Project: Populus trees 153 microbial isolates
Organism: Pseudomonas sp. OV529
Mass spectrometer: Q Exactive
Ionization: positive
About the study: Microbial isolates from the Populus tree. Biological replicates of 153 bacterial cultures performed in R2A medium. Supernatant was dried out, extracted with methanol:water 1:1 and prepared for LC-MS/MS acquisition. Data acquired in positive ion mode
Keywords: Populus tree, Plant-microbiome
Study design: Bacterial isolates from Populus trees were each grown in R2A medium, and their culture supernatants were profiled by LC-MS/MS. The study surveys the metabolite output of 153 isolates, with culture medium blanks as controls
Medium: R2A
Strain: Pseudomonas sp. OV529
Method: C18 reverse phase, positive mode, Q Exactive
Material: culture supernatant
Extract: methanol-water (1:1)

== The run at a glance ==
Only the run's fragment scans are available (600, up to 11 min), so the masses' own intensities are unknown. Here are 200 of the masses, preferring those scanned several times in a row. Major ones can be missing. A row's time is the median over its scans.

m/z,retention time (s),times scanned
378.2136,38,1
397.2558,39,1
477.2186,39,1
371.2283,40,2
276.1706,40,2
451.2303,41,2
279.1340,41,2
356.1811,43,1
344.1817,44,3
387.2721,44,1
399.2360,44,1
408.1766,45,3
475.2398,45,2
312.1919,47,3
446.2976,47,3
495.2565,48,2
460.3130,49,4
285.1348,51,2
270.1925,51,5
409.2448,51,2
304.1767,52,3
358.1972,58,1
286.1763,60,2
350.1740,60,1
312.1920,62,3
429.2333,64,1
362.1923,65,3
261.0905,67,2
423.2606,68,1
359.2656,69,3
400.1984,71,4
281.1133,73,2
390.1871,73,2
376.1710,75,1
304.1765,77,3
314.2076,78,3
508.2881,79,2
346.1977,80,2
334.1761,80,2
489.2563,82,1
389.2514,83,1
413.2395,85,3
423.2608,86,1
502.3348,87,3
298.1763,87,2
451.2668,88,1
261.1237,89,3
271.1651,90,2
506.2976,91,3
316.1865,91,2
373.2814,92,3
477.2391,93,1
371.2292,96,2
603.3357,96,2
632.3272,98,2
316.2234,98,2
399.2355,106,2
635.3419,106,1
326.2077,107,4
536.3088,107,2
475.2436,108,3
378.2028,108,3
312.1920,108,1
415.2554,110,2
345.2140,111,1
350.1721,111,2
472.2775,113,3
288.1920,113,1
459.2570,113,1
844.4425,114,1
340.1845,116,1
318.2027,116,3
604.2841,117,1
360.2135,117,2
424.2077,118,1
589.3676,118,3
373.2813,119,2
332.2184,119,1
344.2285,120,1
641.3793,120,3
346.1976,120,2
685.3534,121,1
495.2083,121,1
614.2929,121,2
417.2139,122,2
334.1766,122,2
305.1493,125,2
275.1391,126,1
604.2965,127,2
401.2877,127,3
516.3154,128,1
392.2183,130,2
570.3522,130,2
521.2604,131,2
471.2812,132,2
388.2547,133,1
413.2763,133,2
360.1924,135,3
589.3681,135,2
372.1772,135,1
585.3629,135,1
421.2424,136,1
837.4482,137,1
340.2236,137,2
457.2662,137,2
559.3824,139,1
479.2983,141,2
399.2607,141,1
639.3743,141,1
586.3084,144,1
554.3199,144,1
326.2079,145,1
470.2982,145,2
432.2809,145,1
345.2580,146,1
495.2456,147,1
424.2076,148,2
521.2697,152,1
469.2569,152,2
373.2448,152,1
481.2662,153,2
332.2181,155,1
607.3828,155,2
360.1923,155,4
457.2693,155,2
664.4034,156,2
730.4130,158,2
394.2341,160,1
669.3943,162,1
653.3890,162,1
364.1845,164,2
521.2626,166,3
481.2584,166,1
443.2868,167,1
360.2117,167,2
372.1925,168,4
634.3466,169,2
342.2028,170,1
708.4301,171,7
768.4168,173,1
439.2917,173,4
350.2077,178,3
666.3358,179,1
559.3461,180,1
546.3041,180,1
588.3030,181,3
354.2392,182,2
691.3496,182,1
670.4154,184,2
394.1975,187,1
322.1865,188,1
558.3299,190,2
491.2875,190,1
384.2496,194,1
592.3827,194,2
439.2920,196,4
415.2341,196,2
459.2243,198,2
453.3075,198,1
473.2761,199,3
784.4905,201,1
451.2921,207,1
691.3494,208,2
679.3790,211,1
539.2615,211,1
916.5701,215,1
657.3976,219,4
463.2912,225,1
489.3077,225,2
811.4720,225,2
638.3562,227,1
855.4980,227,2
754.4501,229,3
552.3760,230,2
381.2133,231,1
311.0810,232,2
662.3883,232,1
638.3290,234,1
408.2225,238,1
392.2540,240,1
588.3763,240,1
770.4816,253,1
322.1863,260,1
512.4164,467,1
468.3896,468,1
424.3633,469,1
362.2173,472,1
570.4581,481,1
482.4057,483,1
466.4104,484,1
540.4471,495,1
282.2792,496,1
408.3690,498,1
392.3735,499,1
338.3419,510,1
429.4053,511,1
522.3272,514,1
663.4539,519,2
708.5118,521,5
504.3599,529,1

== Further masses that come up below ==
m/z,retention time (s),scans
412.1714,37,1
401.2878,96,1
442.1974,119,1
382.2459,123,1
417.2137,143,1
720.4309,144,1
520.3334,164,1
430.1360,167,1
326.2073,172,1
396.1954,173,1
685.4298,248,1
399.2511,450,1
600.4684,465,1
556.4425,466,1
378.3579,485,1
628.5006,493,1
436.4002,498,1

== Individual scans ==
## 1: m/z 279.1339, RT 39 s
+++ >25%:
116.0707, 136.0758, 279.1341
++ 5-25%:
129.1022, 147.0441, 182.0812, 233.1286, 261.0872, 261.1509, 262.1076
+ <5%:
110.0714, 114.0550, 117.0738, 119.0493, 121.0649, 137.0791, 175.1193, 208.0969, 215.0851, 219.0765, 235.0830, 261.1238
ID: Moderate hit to tyrosyl-proline, c1cc(O)ccc1CC(N)C(=O)N1CCCC1C(=O)O; C14H18N2O4 as [M+H]+. The formula is firmer than the structure. (Carboxylic acids and derivatives).
Peak assignments: 279.1341 C14H19N2O4+ precursor; 262.1076 C14H16NO4+ (loss of NH3); 147.0441 C9H7O2+; 136.0758 C8H10NO+; 121.0649 C8H9O+; 119.0493 C8H7O+; 116.0707 C5H10NO2+; 114.0550 C5H8NO2+

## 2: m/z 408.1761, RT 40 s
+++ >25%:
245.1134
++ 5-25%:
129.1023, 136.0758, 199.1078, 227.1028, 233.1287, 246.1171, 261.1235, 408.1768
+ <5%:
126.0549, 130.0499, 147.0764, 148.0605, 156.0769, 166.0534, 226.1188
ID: Tentatively Tyr-Pro-Glu, NC(Cc1ccc(O)cc1)C(=O)N1CCCC1C(=O)NC(CCC(=O)O)C(=O)O or a related isomer (C19H25N3O7, [M+H]+).
Chance of each structure for C19H25N3O7 [M+H]+: 34% Tyr-Pro-Glu, NC(Cc1ccc(O)cc1)C(=O)N1CCCC1C(=O)NC(CCC(=O)O)C(=O)O; 66% something else
Peak assignments: 408.1768 C19H26N3O7+ precursor; 261.1235 C14H17N2O3+; 245.1134 C10H17N2O5+; 233.1287 C13H17N2O2+; 227.1028 C10H15N2O4+; 199.1078 C9H15N2O3+; 148.0605 C5H10NO4+; 136.0758 C8H10NO+

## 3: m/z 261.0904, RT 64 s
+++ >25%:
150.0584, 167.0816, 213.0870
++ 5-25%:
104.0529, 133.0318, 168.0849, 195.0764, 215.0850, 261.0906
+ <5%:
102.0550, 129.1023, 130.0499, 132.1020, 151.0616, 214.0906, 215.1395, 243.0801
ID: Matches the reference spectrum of PyroGlu-Met. Formula C10H16N2O4S, ion [M+H]+, structure CSCCC(NC(=O)C1CCC(=O)N1)C(=O)O.
Peak assignments: 261.0906 C10H17N2O4S+ precursor; 243.0801 C10H15N2O3S+ (loss of H2O); 215.0850 C9H15N2O2S+ (loss of CH2O2); 213.0870 C9H13N2O4+ (loss of CH4S); 195.0764 C9H11N2O3+; 167.0816 C8H11N2O2+ (loss of C2H6O2S); 150.0584 C5H12NO2S+; 133.0318 C5H9O2S+; 132.1020 C6H14NO2+; 130.0499 C5H8NO3+; 104.0529 C4H10NS+; 102.0550 C4H8NO2+

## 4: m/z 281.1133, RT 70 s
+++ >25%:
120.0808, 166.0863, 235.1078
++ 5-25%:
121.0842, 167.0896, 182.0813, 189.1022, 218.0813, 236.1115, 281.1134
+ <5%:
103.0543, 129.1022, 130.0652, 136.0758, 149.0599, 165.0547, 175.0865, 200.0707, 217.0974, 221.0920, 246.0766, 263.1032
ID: C13H16N2O5, [M+H]+: Asp-Phe or an isomer (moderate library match). NC(CC(=O)O)C(O)=NC(Cc1ccccc1)C(=O)O.
Peak assignments: 281.1134 C13H17N2O5+ precursor; 246.0766 C13H12NO4+ (loss of H2O + NH3); 235.1078 C12H15N2O3+ (loss of CH2O2); 221.0920 C11H13N2O3+ (loss of C2H4O2); 217.0974 C12H13N2O2+ (loss of CH2O2 + H2O); 200.0707 C12H10NO2+; 175.0865 C10H11N2O+; 166.0863 C9H12NO2+; 149.0599 C9H9O2+; 130.0652 C9H8N+; 120.0808 C8H10N+; 103.0543 C8H7+

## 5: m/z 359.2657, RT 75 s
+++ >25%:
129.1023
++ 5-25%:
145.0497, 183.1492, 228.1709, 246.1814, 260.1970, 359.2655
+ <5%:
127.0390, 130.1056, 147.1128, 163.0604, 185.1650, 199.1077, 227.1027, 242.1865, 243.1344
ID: Tentatively Ile-Lys-Val, CCC(C)C(N)C(=O)NC(CCCCN)C(=O)NC(C(=O)O)C(C)C or a related isomer (C17H34N4O4, [M+H]+).
Peak assignments: 359.2655 C17H35N4O4+ precursor; 260.1970 C12H26N3O3+ (loss of C5H9NO); 246.1814 C11H24N3O3+; 228.1709 C11H22N3O2+; 183.1492 C10H19N2O+; 145.0497 C6H9O4+

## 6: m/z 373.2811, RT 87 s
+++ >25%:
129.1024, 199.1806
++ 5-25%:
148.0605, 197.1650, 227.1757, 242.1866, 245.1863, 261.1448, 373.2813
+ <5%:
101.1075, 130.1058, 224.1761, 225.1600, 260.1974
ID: Tentatively Leu-Lys-Leu, CC(C)CC(N)C(=O)NC(CCCCN)C(=O)NC(CC(C)C)C(=O)O or a related isomer (C18H36N4O4, [M+H]+).
Peak assignments: 373.2813 C18H37N4O4+ precursor; 245.1863 C12H25N2O3+; 242.1866 C12H24N3O2+; 227.1757 C12H23N2O2+; 199.1806 C11H23N2O+; 197.1650 C11H21N2O+; 148.0605 C5H10NO4+

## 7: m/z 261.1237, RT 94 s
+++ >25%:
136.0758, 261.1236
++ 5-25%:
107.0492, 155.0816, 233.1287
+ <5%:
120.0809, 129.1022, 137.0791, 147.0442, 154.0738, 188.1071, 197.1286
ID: [M+H]+ of C14H16N2O3. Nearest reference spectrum cyclo(tyrosyl-prolyl), O=C1C(Cc2ccc(O)cc2)N=C(O)C2CCCN12; the fit is partial, so an isomer is as likely. Class: Organic acids and derivatives > Carboxylic acids and derivatives.
Peak assignments: 261.1236 C14H17N2O3+ precursor; 233.1287 C13H17N2O2+ (loss of CO); 188.1071 C12H14NO+ (loss of C2H3NO2); 155.0816 C7H11N2O2+; 147.0442 C9H7O2+; 136.0758 C8H10NO+; 107.0492 C7H7O+

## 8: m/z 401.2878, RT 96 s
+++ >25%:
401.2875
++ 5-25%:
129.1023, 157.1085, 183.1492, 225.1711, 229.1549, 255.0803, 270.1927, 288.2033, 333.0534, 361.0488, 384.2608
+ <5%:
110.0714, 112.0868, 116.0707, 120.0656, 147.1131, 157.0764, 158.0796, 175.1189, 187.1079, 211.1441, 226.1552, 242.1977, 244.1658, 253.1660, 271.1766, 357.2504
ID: Tentatively Leu-Arg-Ile, CCC(C)C(NC(=O)C(CCCN=C(N)N)NC(=O)C(N)CC(C)C)C(=O)O or a related isomer (C18H36N6O4, [M+H]+). Class: Polypeptides.
Peak assignments: 401.2875 C18H37N6O4+ precursor; 384.2608 C18H34N5O4+ (loss of NH3); 357.2504 C17H33N4O4+ (loss of CH4N2); 288.2033 C12H26N5O3+; 271.1766 C12H23N4O3+; 270.1927 C12H24N5O2+; 253.1660 C12H21N4O2+; 244.1658 C11H22N3O3+; 242.1977 C11H24N5O+; 229.1549 C11H21N2O3+; 226.1552 C11H20N3O2+; 225.1711 C11H21N4O+; 211.1441 C11H19N2O2+; 187.1079 C8H15N2O3+; 183.1492 C10H19N2O+; 175.1189 C6H15N4O2+; 157.1085 C6H13N4O+; 157.0764 C10H9N2+; 147.1131 C6H15N2O2+; 120.0656 C4H10NO3+; 116.0707 C5H10NO2+; 112.0868 C5H10N3+; 110.0714 C5H8N3+

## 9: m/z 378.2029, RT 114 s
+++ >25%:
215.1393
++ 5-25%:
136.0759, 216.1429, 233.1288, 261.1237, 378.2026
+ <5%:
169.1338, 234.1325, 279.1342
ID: Likely Tyr-Pro-Val, CC(C)C(NC(=O)C1CCCN1C(=O)C(N)Cc1ccc(O)cc1)C(=O)O or a close isomer (C19H27N3O5, [M+H]+). Class: Carboxylic acids and derivatives.
Peak assignments: 378.2026 C19H28N3O5+ precursor; 279.1342 C14H19N2O4+ (loss of C5H9NO); 261.1237 C14H17N2O3+; 233.1288 C13H17N2O2+; 215.1393 C10H19N2O3+; 136.0759 C8H10NO+

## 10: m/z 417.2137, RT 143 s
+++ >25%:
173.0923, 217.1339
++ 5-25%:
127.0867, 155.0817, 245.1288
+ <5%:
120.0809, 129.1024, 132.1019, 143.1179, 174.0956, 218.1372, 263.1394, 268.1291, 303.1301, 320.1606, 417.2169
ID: Tentatively O=C(O)CNC(=O)C1CCCN1C(=O)C(Cc1ccccc1)NC(=O)C1CCCN1 or a related isomer (C21H28N4O5, [M+H]+).
Peak assignments: 417.2169 C21H29N4O5+ precursor; 245.1288 C14H17N2O2+; 217.1339 C13H17N2O+; 173.0923 C7H13N2O3+; 155.0817 C7H11N2O2+; 127.0867 C6H11N2O+; 120.0809 C8H10N+

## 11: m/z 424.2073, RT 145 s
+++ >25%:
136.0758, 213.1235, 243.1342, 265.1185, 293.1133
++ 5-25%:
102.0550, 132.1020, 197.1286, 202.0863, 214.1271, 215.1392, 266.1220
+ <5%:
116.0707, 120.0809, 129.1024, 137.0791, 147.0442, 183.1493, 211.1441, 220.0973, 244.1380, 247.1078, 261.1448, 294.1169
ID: Tentatively Tyr-Leu-Glu, CC(C)CC(NC(=O)C(N)Cc1ccc(O)cc1)C(=O)NC(CCC(=O)O)C(=O)O or a related isomer (C20H29N3O7, [M+H]+).
Peak assignments: 293.1133 C14H17N2O5+; 265.1185 C13H17N2O4+; 243.1342 C11H19N2O4+; 215.1392 C10H19N2O3+; 213.1235 C10H17N2O3+; 202.0863 C12H12NO2+; 197.1286 C10H17N2O2+; 183.1493 C10H19N2O+; 136.0758 C8H10NO+; 132.1020 C6H14NO2+; 116.0707 C5H10NO2+; 102.0550 C4H8NO2+

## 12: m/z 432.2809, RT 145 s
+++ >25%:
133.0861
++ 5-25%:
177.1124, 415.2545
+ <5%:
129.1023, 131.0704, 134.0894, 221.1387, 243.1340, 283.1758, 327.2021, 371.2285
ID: Best structure, with high confidence: Nonaethylene glycol, OCCOCCOCCOCCOCCOCCOCCOCCOCCO (C18H38O10, [M+NH4]+).
Chance of each structure for C18H38O10 [M+NH4]+: 92% Nonaethylene glycol, OCCOCCOCCOCCOCCOCCOCCOCCOCCO; 8% something else
Peak assignments: 415.2545 C18H39O10+ (loss of NH3); 221.1387 C10H21O5+; 177.1124 C8H17O4+; 133.0861 C6H13O3+

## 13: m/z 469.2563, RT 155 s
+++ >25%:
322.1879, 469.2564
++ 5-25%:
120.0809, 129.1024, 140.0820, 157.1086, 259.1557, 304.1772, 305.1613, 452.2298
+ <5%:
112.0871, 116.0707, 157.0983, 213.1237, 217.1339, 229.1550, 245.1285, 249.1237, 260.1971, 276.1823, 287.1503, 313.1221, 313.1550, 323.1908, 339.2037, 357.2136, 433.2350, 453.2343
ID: Tentatively Arg-Phe-Phe, NC(N)=NCCCC(N)C(=O)NC(Cc1ccccc1)C(=O)NC(Cc1ccccc1)C(=O)O or a related isomer (C24H32N6O4, [M+H]+). Class: Polypeptides.
Chance of each structure for C24H32N6O4 [M+H]+: 39% Arg-Phe-Phe, NC(N)=NCCCC(N)C(=O)NC(Cc1ccccc1)C(=O)NC(Cc1ccccc1)C(=O)O; 5% Phe-Arg-Phe, NC(N)=NCCCC(NC(=O)C(N)Cc1ccccc1)C(=O)NC(Cc1ccccc1)C(=O)O; 56% something else
Peak assignments: 469.2564 C24H33N6O4+ precursor; 452.2298 C24H30N5O4+ (loss of NH3); 433.2350 C24H29N6O2+ (loss of 2 H2O); 339.2037 C16H27N4O4+; 322.1879 C15H24N5O3+; 313.1550 C18H21N2O3+; 305.1613 C15H21N4O3+; 304.1772 C15H22N5O2+; 287.1503 C15H19N4O2+; 276.1823 C14H22N5O+; 260.1971 C12H26N3O3+; 259.1557 C14H19N4O+; 249.1237 C13H17N2O3+; 245.1285 C14H17N2O2+; 229.1550 C11H21N2O3+; 217.1339 C13H17N2O+; 213.1237 C10H17N2O3+; 157.1086 C6H13N4O+; 157.0983 C7H13N2O2+; 140.0820 C6H10N3O+; 120.0809 C8H10N+; 116.0707 C5H10NO2+; 112.0871 C5H10N3+

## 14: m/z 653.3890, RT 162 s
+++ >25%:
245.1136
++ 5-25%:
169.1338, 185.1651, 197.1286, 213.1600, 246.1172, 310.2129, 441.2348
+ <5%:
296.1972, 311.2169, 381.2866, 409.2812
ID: Tentatively CC(C)CC(NC(=O)C(N)C(C)C)C(=O)N1CCCC1C(=O)NC(C(=O)N1CCCC1C(=O)NC(CCC(=O)O)C(=O)O)C(C)C or a related isomer (C31H52N6O9, [M+H]+).
Peak assignments: 441.2348 C20H33N4O7+; 310.2129 C16H28N3O3+; 245.1136 C10H17N2O5+; 213.1600 C11H21N2O2+; 197.1286 C10H17N2O2+; 185.1651 C10H21N2O+; 169.1338 C9H17N2O+

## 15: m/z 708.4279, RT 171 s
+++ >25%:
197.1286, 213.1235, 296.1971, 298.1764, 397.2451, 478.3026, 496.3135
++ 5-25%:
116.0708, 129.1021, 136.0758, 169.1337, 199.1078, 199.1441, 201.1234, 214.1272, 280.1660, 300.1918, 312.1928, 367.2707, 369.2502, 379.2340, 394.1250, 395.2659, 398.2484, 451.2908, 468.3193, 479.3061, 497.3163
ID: Likely CC(C)C(NC(=O)C(NC(=O)C1CCCN1C(=O)C(N)C(C)O)C(C)C)C(=O)NC(C(=O)N1CCCC1C(=O)N1CCCC1C(=O)O)C(C)C or a close isomer (C34H57N7O9, [M+H]+). Class: Polypeptides.
Peak assignments: 496.3135 C24H42N5O6+; 468.3193 C23H42N5O5+; 394.1250 C17H20N3O8+; 369.2502 C18H33N4O4+; 300.1918 C14H26N3O4+; 298.1764 C14H24N3O4+; 296.1971 C15H26N3O3+; 280.1660 C14H22N3O3+; 213.1235 C10H17N2O3+; 201.1234 C9H17N2O3+; 199.1441 C10H19N2O2+; 199.1078 C9H15N2O3+; 197.1286 C10H17N2O2+; 169.1337 C9H17N2O+; 136.0758 C8H10NO+; 116.0708 C5H10NO2+

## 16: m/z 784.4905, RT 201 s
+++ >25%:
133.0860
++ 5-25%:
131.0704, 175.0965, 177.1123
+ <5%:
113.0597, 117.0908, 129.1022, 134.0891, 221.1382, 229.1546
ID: [M+NH4]+ of C34H70O18; best candidate, uncertain: HO-PEG17-OH, OCCOCCOCCOCCOCCOCCOCCOCCOCCOCCOCCOCCOCCOCCOCCOCCOCCO. Class: Organooxygen compounds.
Chance of each structure for C34H70O18 [M+NH4]+: 57% HO-PEG17-OH, OCCOCCOCCOCCOCCOCCOCCOCCOCCOCCOCCOCCOCCOCCOCCOCCOCCO; 43% something else
Peak assignments: 177.1123 C8H17O4+; 175.0965 C8H15O4+; 133.0860 C6H13O3+; 131.0704 C6H11O3+

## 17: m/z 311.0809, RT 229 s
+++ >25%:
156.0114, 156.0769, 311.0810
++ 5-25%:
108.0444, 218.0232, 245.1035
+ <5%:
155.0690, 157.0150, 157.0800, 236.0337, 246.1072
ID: Neutral formula C12H14N4O4S ([M+H]+); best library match Sulfadimethoxine, SMILES COc1cc(NS(=O)(=O)c2ccc(N)cc2)nc(OC)n1.
Peak assignments: 311.0810 C12H15N4O4S+ precursor; 245.1035 C12H13N4O2+ (loss of H2O2S); 218.0232 C6H8N3O4S+ (loss of C6H7N); 156.0769 C6H10N3O2+; 156.0114 C6H6NO2S+; 108.0444 C6H6NO+

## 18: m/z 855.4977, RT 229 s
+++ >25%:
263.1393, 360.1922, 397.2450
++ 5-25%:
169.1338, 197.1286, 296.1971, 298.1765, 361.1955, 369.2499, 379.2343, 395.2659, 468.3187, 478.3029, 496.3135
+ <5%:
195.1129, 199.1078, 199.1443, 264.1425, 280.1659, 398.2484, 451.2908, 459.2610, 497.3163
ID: Tentatively CC(C)C(NC(=O)C(NC(=O)C1CCCN1C(=O)C(N)C(C)O)C(C)C)C(=O)NC(C(=O)N1CCCC1C(=O)N1CCCC1C(=O)NC(Cc1ccccc1)C(=O)O)C(C)C or a related isomer (C43H66N8O10, [M+H]+). Class: Polypeptides.
Peak assignments: 298.1765 C14H24N3O4+; 296.1971 C15H26N3O3+; 280.1659 C14H22N3O3+; 263.1393 C14H19N2O3+; 197.1286 C10H17N2O2+; 169.1338 C9H17N2O+

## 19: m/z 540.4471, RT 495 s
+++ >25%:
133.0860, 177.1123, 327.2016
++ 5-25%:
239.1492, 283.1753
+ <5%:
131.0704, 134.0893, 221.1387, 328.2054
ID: Tentatively CCCCCCCCCCCCCCOCCOCCOCCOCCOCCOCCOCCO or a related isomer (C28H58O8, [M+NH4]+). Class: Organooxygen compounds.
Peak assignments: 327.2016 C14H31O8+; 283.1753 C12H27O7+; 239.1492 C10H23O6+

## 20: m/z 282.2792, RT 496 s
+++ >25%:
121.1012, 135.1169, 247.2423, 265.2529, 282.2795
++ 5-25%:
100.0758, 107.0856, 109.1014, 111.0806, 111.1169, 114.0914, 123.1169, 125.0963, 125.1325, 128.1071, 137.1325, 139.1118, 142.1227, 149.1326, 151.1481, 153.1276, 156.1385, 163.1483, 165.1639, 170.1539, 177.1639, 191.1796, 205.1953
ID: Tentatively the lipid FA 18:1 amide (C18H35NO, [M+H]+).
Peak assignments: 282.2795 C18H36NO+ precursor; 265.2529 C18H33O+ (loss of NH3); 247.2423 C18H31+ (loss of H2O + NH3); 205.1953 C15H25+; 170.1539 C10H20NO+; 165.1639 C12H21+; 156.1385 C9H18NO+; 153.1276 C10H17O+; 151.1481 C11H19+; 149.1326 C11H17+; 142.1227 C8H16NO+; 139.1118 C9H15O+; 137.1325 C10H17+; 135.1169 C10H15+; 128.1071 C7H14NO+; 125.1325 C9H17+; 125.0963 C8H13O+; 123.1169 C9H15+; 121.1012 C9H13+; 114.0914 C6H12NO+; 111.1169 C8H15+; 111.0806 C7H11O+; 109.1014 C8H13+; 107.0856 C8H11+; 100.0758 C5H10NO+

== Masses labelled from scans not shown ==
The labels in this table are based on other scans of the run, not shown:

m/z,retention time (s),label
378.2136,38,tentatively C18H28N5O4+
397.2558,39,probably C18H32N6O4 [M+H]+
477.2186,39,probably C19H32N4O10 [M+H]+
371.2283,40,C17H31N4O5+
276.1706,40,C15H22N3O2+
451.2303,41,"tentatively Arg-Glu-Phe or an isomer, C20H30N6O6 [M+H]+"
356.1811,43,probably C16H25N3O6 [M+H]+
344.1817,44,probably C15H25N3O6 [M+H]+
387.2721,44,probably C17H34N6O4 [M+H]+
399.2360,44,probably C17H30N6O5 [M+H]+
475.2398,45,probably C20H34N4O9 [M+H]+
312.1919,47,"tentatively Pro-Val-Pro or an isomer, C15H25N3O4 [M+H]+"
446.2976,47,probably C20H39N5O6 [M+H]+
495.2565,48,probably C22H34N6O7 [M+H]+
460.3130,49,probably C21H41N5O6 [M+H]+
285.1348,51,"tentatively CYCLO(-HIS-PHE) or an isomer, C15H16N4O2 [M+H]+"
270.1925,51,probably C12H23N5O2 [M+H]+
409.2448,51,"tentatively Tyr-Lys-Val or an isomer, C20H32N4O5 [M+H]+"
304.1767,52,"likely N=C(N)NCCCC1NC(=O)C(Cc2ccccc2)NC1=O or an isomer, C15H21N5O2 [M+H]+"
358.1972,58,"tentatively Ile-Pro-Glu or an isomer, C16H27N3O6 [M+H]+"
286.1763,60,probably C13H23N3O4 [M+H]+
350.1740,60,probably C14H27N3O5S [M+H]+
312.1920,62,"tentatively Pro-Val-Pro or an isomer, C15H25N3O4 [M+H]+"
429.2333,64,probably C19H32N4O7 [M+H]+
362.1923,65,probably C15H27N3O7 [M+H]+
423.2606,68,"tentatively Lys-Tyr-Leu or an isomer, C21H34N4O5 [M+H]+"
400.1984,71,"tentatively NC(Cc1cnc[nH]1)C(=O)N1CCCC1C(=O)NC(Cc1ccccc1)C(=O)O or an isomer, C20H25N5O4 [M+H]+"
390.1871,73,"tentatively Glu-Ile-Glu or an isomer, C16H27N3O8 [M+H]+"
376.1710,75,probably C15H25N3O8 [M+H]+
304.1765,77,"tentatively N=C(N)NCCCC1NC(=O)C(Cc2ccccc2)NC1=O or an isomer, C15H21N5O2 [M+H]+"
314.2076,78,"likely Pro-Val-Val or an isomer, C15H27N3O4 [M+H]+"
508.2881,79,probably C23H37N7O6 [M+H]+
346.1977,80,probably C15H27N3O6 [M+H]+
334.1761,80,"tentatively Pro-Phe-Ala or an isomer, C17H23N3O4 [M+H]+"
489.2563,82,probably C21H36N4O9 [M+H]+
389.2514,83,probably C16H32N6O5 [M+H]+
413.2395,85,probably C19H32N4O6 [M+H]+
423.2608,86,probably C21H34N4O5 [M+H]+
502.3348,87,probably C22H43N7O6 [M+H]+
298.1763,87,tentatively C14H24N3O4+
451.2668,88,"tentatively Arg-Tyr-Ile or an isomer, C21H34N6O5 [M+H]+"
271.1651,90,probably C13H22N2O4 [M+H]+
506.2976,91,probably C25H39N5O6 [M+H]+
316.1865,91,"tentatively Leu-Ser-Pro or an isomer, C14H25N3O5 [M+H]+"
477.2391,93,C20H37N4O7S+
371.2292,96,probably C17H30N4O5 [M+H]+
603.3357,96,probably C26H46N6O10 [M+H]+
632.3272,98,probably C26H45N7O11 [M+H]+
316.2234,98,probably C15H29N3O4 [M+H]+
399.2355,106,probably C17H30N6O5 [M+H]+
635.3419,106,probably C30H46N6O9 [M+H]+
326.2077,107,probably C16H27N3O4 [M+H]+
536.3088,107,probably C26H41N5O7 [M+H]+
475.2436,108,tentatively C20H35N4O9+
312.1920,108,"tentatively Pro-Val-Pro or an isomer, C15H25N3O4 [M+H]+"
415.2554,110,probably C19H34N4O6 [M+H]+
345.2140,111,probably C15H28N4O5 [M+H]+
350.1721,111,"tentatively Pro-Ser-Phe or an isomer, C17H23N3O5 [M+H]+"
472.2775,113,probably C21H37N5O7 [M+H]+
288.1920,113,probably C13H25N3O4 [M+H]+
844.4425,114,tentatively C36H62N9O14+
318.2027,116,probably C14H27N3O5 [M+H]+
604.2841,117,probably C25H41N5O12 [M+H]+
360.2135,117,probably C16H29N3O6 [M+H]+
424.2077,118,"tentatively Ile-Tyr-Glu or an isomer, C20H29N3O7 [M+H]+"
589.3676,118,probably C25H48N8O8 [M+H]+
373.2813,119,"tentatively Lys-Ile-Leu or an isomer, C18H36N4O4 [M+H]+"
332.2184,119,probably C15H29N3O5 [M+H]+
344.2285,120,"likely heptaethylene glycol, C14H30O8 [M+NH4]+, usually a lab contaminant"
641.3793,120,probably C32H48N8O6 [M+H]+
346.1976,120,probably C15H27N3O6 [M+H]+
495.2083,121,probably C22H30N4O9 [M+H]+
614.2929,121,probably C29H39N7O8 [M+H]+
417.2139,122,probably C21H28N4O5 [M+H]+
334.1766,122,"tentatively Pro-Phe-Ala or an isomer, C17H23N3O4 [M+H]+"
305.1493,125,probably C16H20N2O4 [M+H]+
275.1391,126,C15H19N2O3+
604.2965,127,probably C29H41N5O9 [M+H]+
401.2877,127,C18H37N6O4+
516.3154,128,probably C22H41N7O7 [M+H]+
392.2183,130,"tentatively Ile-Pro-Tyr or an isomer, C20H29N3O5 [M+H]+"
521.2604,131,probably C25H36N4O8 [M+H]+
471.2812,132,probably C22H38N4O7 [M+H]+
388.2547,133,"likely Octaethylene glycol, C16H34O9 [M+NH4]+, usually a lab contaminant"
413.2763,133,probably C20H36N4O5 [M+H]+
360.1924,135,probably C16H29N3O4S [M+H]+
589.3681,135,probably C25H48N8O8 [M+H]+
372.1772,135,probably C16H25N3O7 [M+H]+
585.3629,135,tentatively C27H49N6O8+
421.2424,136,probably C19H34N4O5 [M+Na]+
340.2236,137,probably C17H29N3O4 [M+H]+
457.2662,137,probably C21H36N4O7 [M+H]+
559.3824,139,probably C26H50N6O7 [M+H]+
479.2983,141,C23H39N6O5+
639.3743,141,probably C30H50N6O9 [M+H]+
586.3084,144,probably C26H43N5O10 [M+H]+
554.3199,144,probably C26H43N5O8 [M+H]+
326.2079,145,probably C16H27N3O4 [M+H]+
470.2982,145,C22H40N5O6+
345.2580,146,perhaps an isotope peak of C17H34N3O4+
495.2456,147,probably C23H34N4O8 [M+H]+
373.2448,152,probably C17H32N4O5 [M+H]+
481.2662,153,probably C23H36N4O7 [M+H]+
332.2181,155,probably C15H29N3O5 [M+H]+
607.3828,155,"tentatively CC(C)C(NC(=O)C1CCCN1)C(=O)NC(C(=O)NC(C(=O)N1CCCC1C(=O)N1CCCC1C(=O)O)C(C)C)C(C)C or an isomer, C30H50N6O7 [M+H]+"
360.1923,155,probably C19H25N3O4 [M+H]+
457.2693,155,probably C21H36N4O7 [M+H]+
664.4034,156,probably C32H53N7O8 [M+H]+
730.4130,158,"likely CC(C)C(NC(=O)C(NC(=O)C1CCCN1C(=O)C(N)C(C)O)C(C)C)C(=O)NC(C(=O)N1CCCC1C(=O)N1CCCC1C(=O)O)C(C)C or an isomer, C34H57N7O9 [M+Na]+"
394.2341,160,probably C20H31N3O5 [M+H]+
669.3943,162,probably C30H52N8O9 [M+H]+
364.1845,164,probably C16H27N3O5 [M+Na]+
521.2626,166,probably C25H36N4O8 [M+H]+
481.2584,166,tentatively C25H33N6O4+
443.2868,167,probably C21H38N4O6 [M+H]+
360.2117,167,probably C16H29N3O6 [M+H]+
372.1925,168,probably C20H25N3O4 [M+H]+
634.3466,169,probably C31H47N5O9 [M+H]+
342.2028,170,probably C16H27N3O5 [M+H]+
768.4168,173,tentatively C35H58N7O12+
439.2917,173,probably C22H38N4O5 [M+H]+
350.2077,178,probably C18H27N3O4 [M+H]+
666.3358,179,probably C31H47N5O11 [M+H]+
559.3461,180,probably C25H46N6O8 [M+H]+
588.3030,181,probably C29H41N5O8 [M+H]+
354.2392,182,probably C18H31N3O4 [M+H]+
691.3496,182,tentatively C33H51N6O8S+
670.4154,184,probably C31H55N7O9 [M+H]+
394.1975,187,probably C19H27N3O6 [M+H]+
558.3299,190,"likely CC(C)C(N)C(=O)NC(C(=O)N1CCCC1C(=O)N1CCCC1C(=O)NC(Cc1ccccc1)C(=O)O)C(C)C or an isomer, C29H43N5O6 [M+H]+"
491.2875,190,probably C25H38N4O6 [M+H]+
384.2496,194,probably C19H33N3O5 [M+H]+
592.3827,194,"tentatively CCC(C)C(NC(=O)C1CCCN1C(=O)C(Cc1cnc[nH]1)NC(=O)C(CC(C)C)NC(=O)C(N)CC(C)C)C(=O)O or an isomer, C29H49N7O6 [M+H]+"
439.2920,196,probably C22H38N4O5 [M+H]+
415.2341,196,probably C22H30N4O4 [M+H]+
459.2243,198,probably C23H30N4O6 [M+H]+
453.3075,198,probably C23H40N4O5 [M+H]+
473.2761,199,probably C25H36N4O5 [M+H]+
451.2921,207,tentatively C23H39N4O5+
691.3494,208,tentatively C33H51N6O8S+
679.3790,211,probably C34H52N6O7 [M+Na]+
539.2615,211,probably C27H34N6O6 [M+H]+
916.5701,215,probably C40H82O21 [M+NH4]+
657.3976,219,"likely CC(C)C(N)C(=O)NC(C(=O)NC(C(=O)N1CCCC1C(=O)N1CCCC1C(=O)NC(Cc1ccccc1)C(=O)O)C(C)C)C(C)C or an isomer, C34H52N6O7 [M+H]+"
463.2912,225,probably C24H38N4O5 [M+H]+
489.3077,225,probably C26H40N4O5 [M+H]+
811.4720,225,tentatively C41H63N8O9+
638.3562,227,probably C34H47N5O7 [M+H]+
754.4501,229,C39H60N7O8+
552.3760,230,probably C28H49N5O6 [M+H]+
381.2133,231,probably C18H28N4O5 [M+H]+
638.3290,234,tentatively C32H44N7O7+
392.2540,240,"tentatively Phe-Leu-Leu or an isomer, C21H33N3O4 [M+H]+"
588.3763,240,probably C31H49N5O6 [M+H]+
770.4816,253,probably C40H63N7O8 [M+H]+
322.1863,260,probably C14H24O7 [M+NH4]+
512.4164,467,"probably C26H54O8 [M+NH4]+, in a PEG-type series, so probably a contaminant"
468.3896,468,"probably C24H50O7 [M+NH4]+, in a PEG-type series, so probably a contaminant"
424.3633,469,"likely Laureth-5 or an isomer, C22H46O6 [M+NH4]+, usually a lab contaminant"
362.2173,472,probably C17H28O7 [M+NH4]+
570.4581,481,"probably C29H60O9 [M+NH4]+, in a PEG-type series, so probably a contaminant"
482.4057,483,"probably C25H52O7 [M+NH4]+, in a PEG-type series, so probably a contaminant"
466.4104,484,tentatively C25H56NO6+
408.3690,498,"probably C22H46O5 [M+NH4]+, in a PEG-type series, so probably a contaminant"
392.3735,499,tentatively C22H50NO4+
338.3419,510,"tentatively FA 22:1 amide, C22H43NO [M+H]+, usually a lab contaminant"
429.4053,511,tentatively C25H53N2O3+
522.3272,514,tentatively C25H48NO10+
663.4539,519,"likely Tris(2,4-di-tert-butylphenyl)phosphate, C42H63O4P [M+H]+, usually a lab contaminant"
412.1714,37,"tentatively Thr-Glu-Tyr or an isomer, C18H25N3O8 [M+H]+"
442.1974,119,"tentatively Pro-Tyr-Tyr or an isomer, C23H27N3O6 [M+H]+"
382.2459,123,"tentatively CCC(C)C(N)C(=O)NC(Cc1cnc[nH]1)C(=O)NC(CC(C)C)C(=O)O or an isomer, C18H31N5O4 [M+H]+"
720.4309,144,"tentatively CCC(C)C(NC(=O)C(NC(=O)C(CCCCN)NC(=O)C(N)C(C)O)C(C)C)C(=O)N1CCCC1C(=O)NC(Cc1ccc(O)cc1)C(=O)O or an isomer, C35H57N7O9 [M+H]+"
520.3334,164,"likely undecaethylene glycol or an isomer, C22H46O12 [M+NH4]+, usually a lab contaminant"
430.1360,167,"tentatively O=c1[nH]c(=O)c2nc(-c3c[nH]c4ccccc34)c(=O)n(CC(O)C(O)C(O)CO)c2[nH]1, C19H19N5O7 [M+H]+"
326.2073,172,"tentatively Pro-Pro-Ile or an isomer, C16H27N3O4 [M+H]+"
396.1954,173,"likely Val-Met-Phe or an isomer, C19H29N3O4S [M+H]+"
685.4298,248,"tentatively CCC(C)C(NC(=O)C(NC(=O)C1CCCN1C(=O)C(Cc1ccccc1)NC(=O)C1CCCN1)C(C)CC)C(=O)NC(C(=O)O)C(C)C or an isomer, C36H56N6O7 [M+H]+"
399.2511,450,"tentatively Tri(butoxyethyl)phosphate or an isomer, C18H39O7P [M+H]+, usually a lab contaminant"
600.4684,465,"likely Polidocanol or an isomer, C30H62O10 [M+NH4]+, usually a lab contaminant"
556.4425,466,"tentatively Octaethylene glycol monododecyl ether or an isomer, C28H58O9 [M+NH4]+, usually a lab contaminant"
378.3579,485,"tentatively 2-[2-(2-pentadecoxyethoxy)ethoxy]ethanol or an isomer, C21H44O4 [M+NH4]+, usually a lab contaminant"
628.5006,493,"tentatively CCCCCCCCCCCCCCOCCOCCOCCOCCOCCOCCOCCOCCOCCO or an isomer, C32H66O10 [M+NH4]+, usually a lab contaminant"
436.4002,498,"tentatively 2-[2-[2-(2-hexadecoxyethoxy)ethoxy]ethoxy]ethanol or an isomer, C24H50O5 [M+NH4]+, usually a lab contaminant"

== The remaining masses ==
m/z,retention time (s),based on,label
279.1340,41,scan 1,"tentatively tyrosyl-proline or an isomer, C14H18N2O4 [M+H]+"
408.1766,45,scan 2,"tentatively Tyr-Pro-Glu or an isomer, C19H25N3O7 [M+H]+"
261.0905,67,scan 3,"putatively PyroGlu-Met, C10H16N2O4S [M+H]+"
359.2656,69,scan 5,"tentatively Ile-Lys-Val or an isomer, C17H34N4O4 [M+H]+"
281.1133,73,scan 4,"tentatively Asp-Phe or an isomer, C13H16N2O5 [M+H]+"
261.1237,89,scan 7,"tentatively cyclo(tyrosyl-prolyl) or an isomer, C14H16N2O3 [M+H]+"
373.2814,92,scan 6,"tentatively Leu-Lys-Leu or an isomer, C18H36N4O4 [M+H]+"
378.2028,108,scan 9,"likely Tyr-Pro-Val or an isomer, C19H27N3O5 [M+H]+"
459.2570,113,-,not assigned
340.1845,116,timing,probably [M+Na]+ of the molecule that gives 318.2027 (C14H27N3O5)
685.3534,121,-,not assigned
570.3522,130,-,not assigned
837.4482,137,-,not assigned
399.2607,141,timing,probably [M+H]+ of the molecule that gives 421.2424 (C19H34N4O5)
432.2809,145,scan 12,"Nonaethylene glycol, C18H38O10 [M+NH4]+, usually a lab contaminant"
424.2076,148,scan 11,"tentatively Tyr-Leu-Glu or an isomer, C20H29N3O7 [M+H]+"
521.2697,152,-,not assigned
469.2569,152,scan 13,"tentatively Arg-Phe-Phe or an isomer, C24H32N6O4 [M+H]+"
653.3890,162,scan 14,"tentatively CC(C)CC(NC(=O)C(N)C(C)C)C(=O)N1CCCC1C(=O)NC(C(=O)N1CCCC1C(=O)NC(CCC(=O)O)C(=O)O)C(C)C or an isomer, C31H52N6O9 [M+H]+"
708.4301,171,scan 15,"likely CC(C)C(NC(=O)C(NC(=O)C1CCCN1C(=O)C(N)C(C)O)C(C)C)C(=O)NC(C(=O)N1CCCC1C(=O)N1CCCC1C(=O)O)C(C)C or an isomer, C34H57N7O9 [M+H]+"
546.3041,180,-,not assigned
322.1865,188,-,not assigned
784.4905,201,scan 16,"tentatively HO-PEG17-OH, C34H70O18 [M+NH4]+, usually a lab contaminant"
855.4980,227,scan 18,"tentatively CC(C)C(NC(=O)C(NC(=O)C1CCCN1C(=O)C(N)C(C)O)C(C)C)C(=O)NC(C(=O)N1CCCC1C(=O)N1CCCC1C(=O)NC(Cc1ccccc1)C(=O)O)C(C)C or an isomer, C43H66N8O10 [M+H]+"
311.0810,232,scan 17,"putatively Sulfadimethoxine, C12H14N4O4S [M+H]+, often an added standard"
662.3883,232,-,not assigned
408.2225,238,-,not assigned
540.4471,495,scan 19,"tentatively CCCCCCCCCCCCCCOCCOCCOCCOCCOCCOCCOCCO or an isomer, C28H58O8 [M+NH4]+, usually a lab contaminant"
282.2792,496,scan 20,"tentatively FA 18:1 amide, C18H35NO [M+H]+, usually a lab contaminant"
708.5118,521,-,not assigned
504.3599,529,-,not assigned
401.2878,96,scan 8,"tentatively Leu-Arg-Ile or an isomer, C18H36N6O4 [M+H]+"
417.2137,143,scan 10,"tentatively O=C(O)CNC(=O)C1CCCN1C(=O)C(Cc1ccccc1)NC(=O)C1CCCN1 or an isomer, C21H28N4O5 [M+H]+"

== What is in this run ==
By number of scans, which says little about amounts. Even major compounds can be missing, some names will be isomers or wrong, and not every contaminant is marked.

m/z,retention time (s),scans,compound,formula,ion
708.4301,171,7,likely CC(C)C(NC(=O)C(NC(=O)C1CCCN1C(=O)C(N)C(C)O)C(C)C)C(=O)NC(C(=O)N1CCCC1C(=O)N1CCCC1C(=O)O)C(C)C or an isomer,C34H57N7O9,[M+H]+
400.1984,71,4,tentatively NC(Cc1cnc[nH]1)C(=O)N1CCCC1C(=O)NC(Cc1ccccc1)C(=O)O or an isomer,C20H25N5O4,[M+H]+
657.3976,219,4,likely CC(C)C(N)C(=O)NC(C(=O)NC(C(=O)N1CCCC1C(=O)N1CCCC1C(=O)NC(Cc1ccccc1)C(=O)O)C(C)C)C(C)C or an isomer,C34H52N6O7,[M+H]+
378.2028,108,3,likely Tyr-Pro-Val or an isomer,C19H27N3O5,[M+H]+
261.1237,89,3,tentatively cyclo(tyrosyl-prolyl) or an isomer,C14H16N2O3,[M+H]+
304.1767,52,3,likely N=C(N)NCCCC1NC(=O)C(Cc2ccccc2)NC1=O or an isomer,C15H21N5O2,[M+H]+
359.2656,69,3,tentatively Ile-Lys-Val or an isomer,C17H34N4O4,[M+H]+
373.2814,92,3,tentatively Leu-Lys-Leu or an isomer,C18H36N4O4,[M+H]+
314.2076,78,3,likely Pro-Val-Val or an isomer,C15H27N3O4,[M+H]+
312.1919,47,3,tentatively Pro-Val-Pro or an isomer,C15H25N3O4,[M+H]+
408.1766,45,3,tentatively Tyr-Pro-Glu or an isomer,C19H25N3O7,[M+H]+
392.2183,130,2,tentatively Ile-Pro-Tyr or an isomer,C20H29N3O5,[M+H]+
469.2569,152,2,tentatively Arg-Phe-Phe or an isomer,C24H32N6O4,[M+H]+
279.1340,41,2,tentatively tyrosyl-proline or an isomer,C14H18N2O4,[M+H]+
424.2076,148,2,tentatively Tyr-Leu-Glu or an isomer,C20H29N3O7,[M+H]+
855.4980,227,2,tentatively CC(C)C(NC(=O)C(NC(=O)C1CCCN1C(=O)C(N)C(C)O)C(C)C)C(=O)NC(C(=O)N1CCCC1C(=O)N1CCCC1C(=O)NC(Cc1ccccc1)C(=O)O)C(C)C or an isomer,C43H66N8O10,[M+H]+
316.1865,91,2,tentatively Leu-Ser-Pro or an isomer,C14H25N3O5,[M+H]+
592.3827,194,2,tentatively CCC(C)C(NC(=O)C1CCCN1C(=O)C(Cc1cnc[nH]1)NC(=O)C(CC(C)C)NC(=O)C(N)CC(C)C)C(=O)O or an isomer,C29H49N7O6,[M+H]+
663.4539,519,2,"likely Tris(2,4-di-tert-butylphenyl)phosphate, usually a lab contaminant",C42H63O4P,[M+H]+
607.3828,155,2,tentatively CC(C)C(NC(=O)C1CCCN1)C(=O)NC(C(=O)NC(C(=O)N1CCCC1C(=O)N1CCCC1C(=O)O)C(C)C)C(C)C or an isomer,C30H50N6O7,[M+H]+
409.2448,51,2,tentatively Tyr-Lys-Val or an isomer,C20H32N4O5,[M+H]+
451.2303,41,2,tentatively Arg-Glu-Phe or an isomer,C20H30N6O6,[M+H]+
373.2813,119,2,tentatively Lys-Ile-Leu or an isomer,C18H36N4O4,[M+H]+
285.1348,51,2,tentatively CYCLO(-HIS-PHE) or an isomer,C15H16N4O2,[M+H]+
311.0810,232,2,"putatively Sulfadimethoxine, often an added standard",C12H14N4O4S,[M+H]+
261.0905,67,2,putatively PyroGlu-Met,C10H16N2O4S,[M+H]+
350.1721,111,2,tentatively Pro-Ser-Phe or an isomer,C17H23N3O5,[M+H]+
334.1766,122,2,tentatively Pro-Phe-Ala or an isomer,C17H23N3O4,[M+H]+
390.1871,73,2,tentatively Glu-Ile-Glu or an isomer,C16H27N3O8,[M+H]+
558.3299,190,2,likely CC(C)C(N)C(=O)NC(C(=O)N1CCCC1C(=O)N1CCCC1C(=O)NC(Cc1ccccc1)C(=O)O)C(C)C or an isomer,C29H43N5O6,[M+H]+
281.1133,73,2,tentatively Asp-Phe or an isomer,C13H16N2O5,[M+H]+
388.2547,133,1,"likely Octaethylene glycol, usually a lab contaminant",C16H34O9,[M+NH4]+
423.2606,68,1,tentatively Lys-Tyr-Leu or an isomer,C21H34N4O5,[M+H]+
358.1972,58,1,tentatively Ile-Pro-Glu or an isomer,C16H27N3O6,[M+H]+
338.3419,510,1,"tentatively FA 22:1 amide, usually a lab contaminant",C22H43NO,[M+H]+
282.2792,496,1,"tentatively FA 18:1 amide, usually a lab contaminant",C18H35NO,[M+H]+
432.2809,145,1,"Nonaethylene glycol, usually a lab contaminant",C18H38O10,[M+NH4]+
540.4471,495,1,"tentatively CCCCCCCCCCCCCCOCCOCCOCCOCCOCCOCCOCCO or an isomer, usually a lab contaminant",C28H58O8,[M+NH4]+
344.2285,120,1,"likely heptaethylene glycol, usually a lab contaminant",C14H30O8,[M+NH4]+
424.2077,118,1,tentatively Ile-Tyr-Glu or an isomer,C20H29N3O7,[M+H]+
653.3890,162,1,tentatively CC(C)CC(NC(=O)C(N)C(C)C)C(=O)N1CCCC1C(=O)NC(C(=O)N1CCCC1C(=O)NC(CCC(=O)O)C(=O)O)C(C)C or an isomer,C31H52N6O9,[M+H]+
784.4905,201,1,"tentatively HO-PEG17-OH, usually a lab contaminant",C34H70O18,[M+NH4]+
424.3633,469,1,"likely Laureth-5 or an isomer, usually a lab contaminant",C22H46O6,[M+NH4]+
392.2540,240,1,tentatively Phe-Leu-Leu or an isomer,C21H33N3O4,[M+H]+
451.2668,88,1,tentatively Arg-Tyr-Ile or an isomer,C21H34N6O5,[M+H]+
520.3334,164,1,"likely undecaethylene glycol or an isomer, usually a lab contaminant",C22H46O12,[M+NH4]+
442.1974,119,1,tentatively Pro-Tyr-Tyr or an isomer,C23H27N3O6,[M+H]+
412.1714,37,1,tentatively Thr-Glu-Tyr or an isomer,C18H25N3O8,[M+H]+
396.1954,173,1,likely Val-Met-Phe or an isomer,C19H29N3O4S,[M+H]+
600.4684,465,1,"likely Polidocanol or an isomer, usually a lab contaminant",C30H62O10,[M+NH4]+
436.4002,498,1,"tentatively 2-[2-[2-(2-hexadecoxyethoxy)ethoxy]ethoxy]ethanol or an isomer, usually a lab contaminant",C24H50O5,[M+NH4]+
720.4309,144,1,tentatively CCC(C)C(NC(=O)C(NC(=O)C(CCCCN)NC(=O)C(N)C(C)O)C(C)C)C(=O)N1CCCC1C(=O)NC(Cc1ccc(O)cc1)C(=O)O or an isomer,C35H57N7O9,[M+H]+
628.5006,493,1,"tentatively CCCCCCCCCCCCCCOCCOCCOCCOCCOCCOCCOCCOCCOCCO or an isomer, usually a lab contaminant",C32H66O10,[M+NH4]+
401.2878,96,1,tentatively Leu-Arg-Ile or an isomer,C18H36N6O4,[M+H]+
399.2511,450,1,"tentatively Tri(butoxyethyl)phosphate or an isomer, usually a lab contaminant",C18H39O7P,[M+H]+
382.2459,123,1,tentatively CCC(C)C(N)C(=O)NC(Cc1cnc[nH]1)C(=O)NC(CC(C)C)C(=O)O or an isomer,C18H31N5O4,[M+H]+
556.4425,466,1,"tentatively Octaethylene glycol monododecyl ether or an isomer, usually a lab contaminant",C28H58O9,[M+NH4]+
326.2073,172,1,tentatively Pro-Pro-Ile or an isomer,C16H27N3O4,[M+H]+
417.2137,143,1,tentatively O=C(O)CNC(=O)C1CCCN1C(=O)C(Cc1ccccc1)NC(=O)C1CCCN1 or an isomer,C21H28N4O5,[M+H]+
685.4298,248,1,tentatively CCC(C)C(NC(=O)C(NC(=O)C1CCCN1C(=O)C(Cc1ccccc1)NC(=O)C1CCCN1)C(C)CC)C(=O)NC(C(=O)O)C(C)C or an isomer,C36H56N6O7,[M+H]+
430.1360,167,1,tentatively O=c1[nH]c(=O)c2nc(-c3c[nH]c4ccccc34)c(=O)n(CC(O)C(O)C(O)CO)c2[nH]1,C19H19N5O7,[M+H]+
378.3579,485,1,"tentatively 2-[2-(2-pentadecoxyethoxy)ethoxy]ethanol or an isomer, usually a lab contaminant",C21H44O4,[M+NH4]+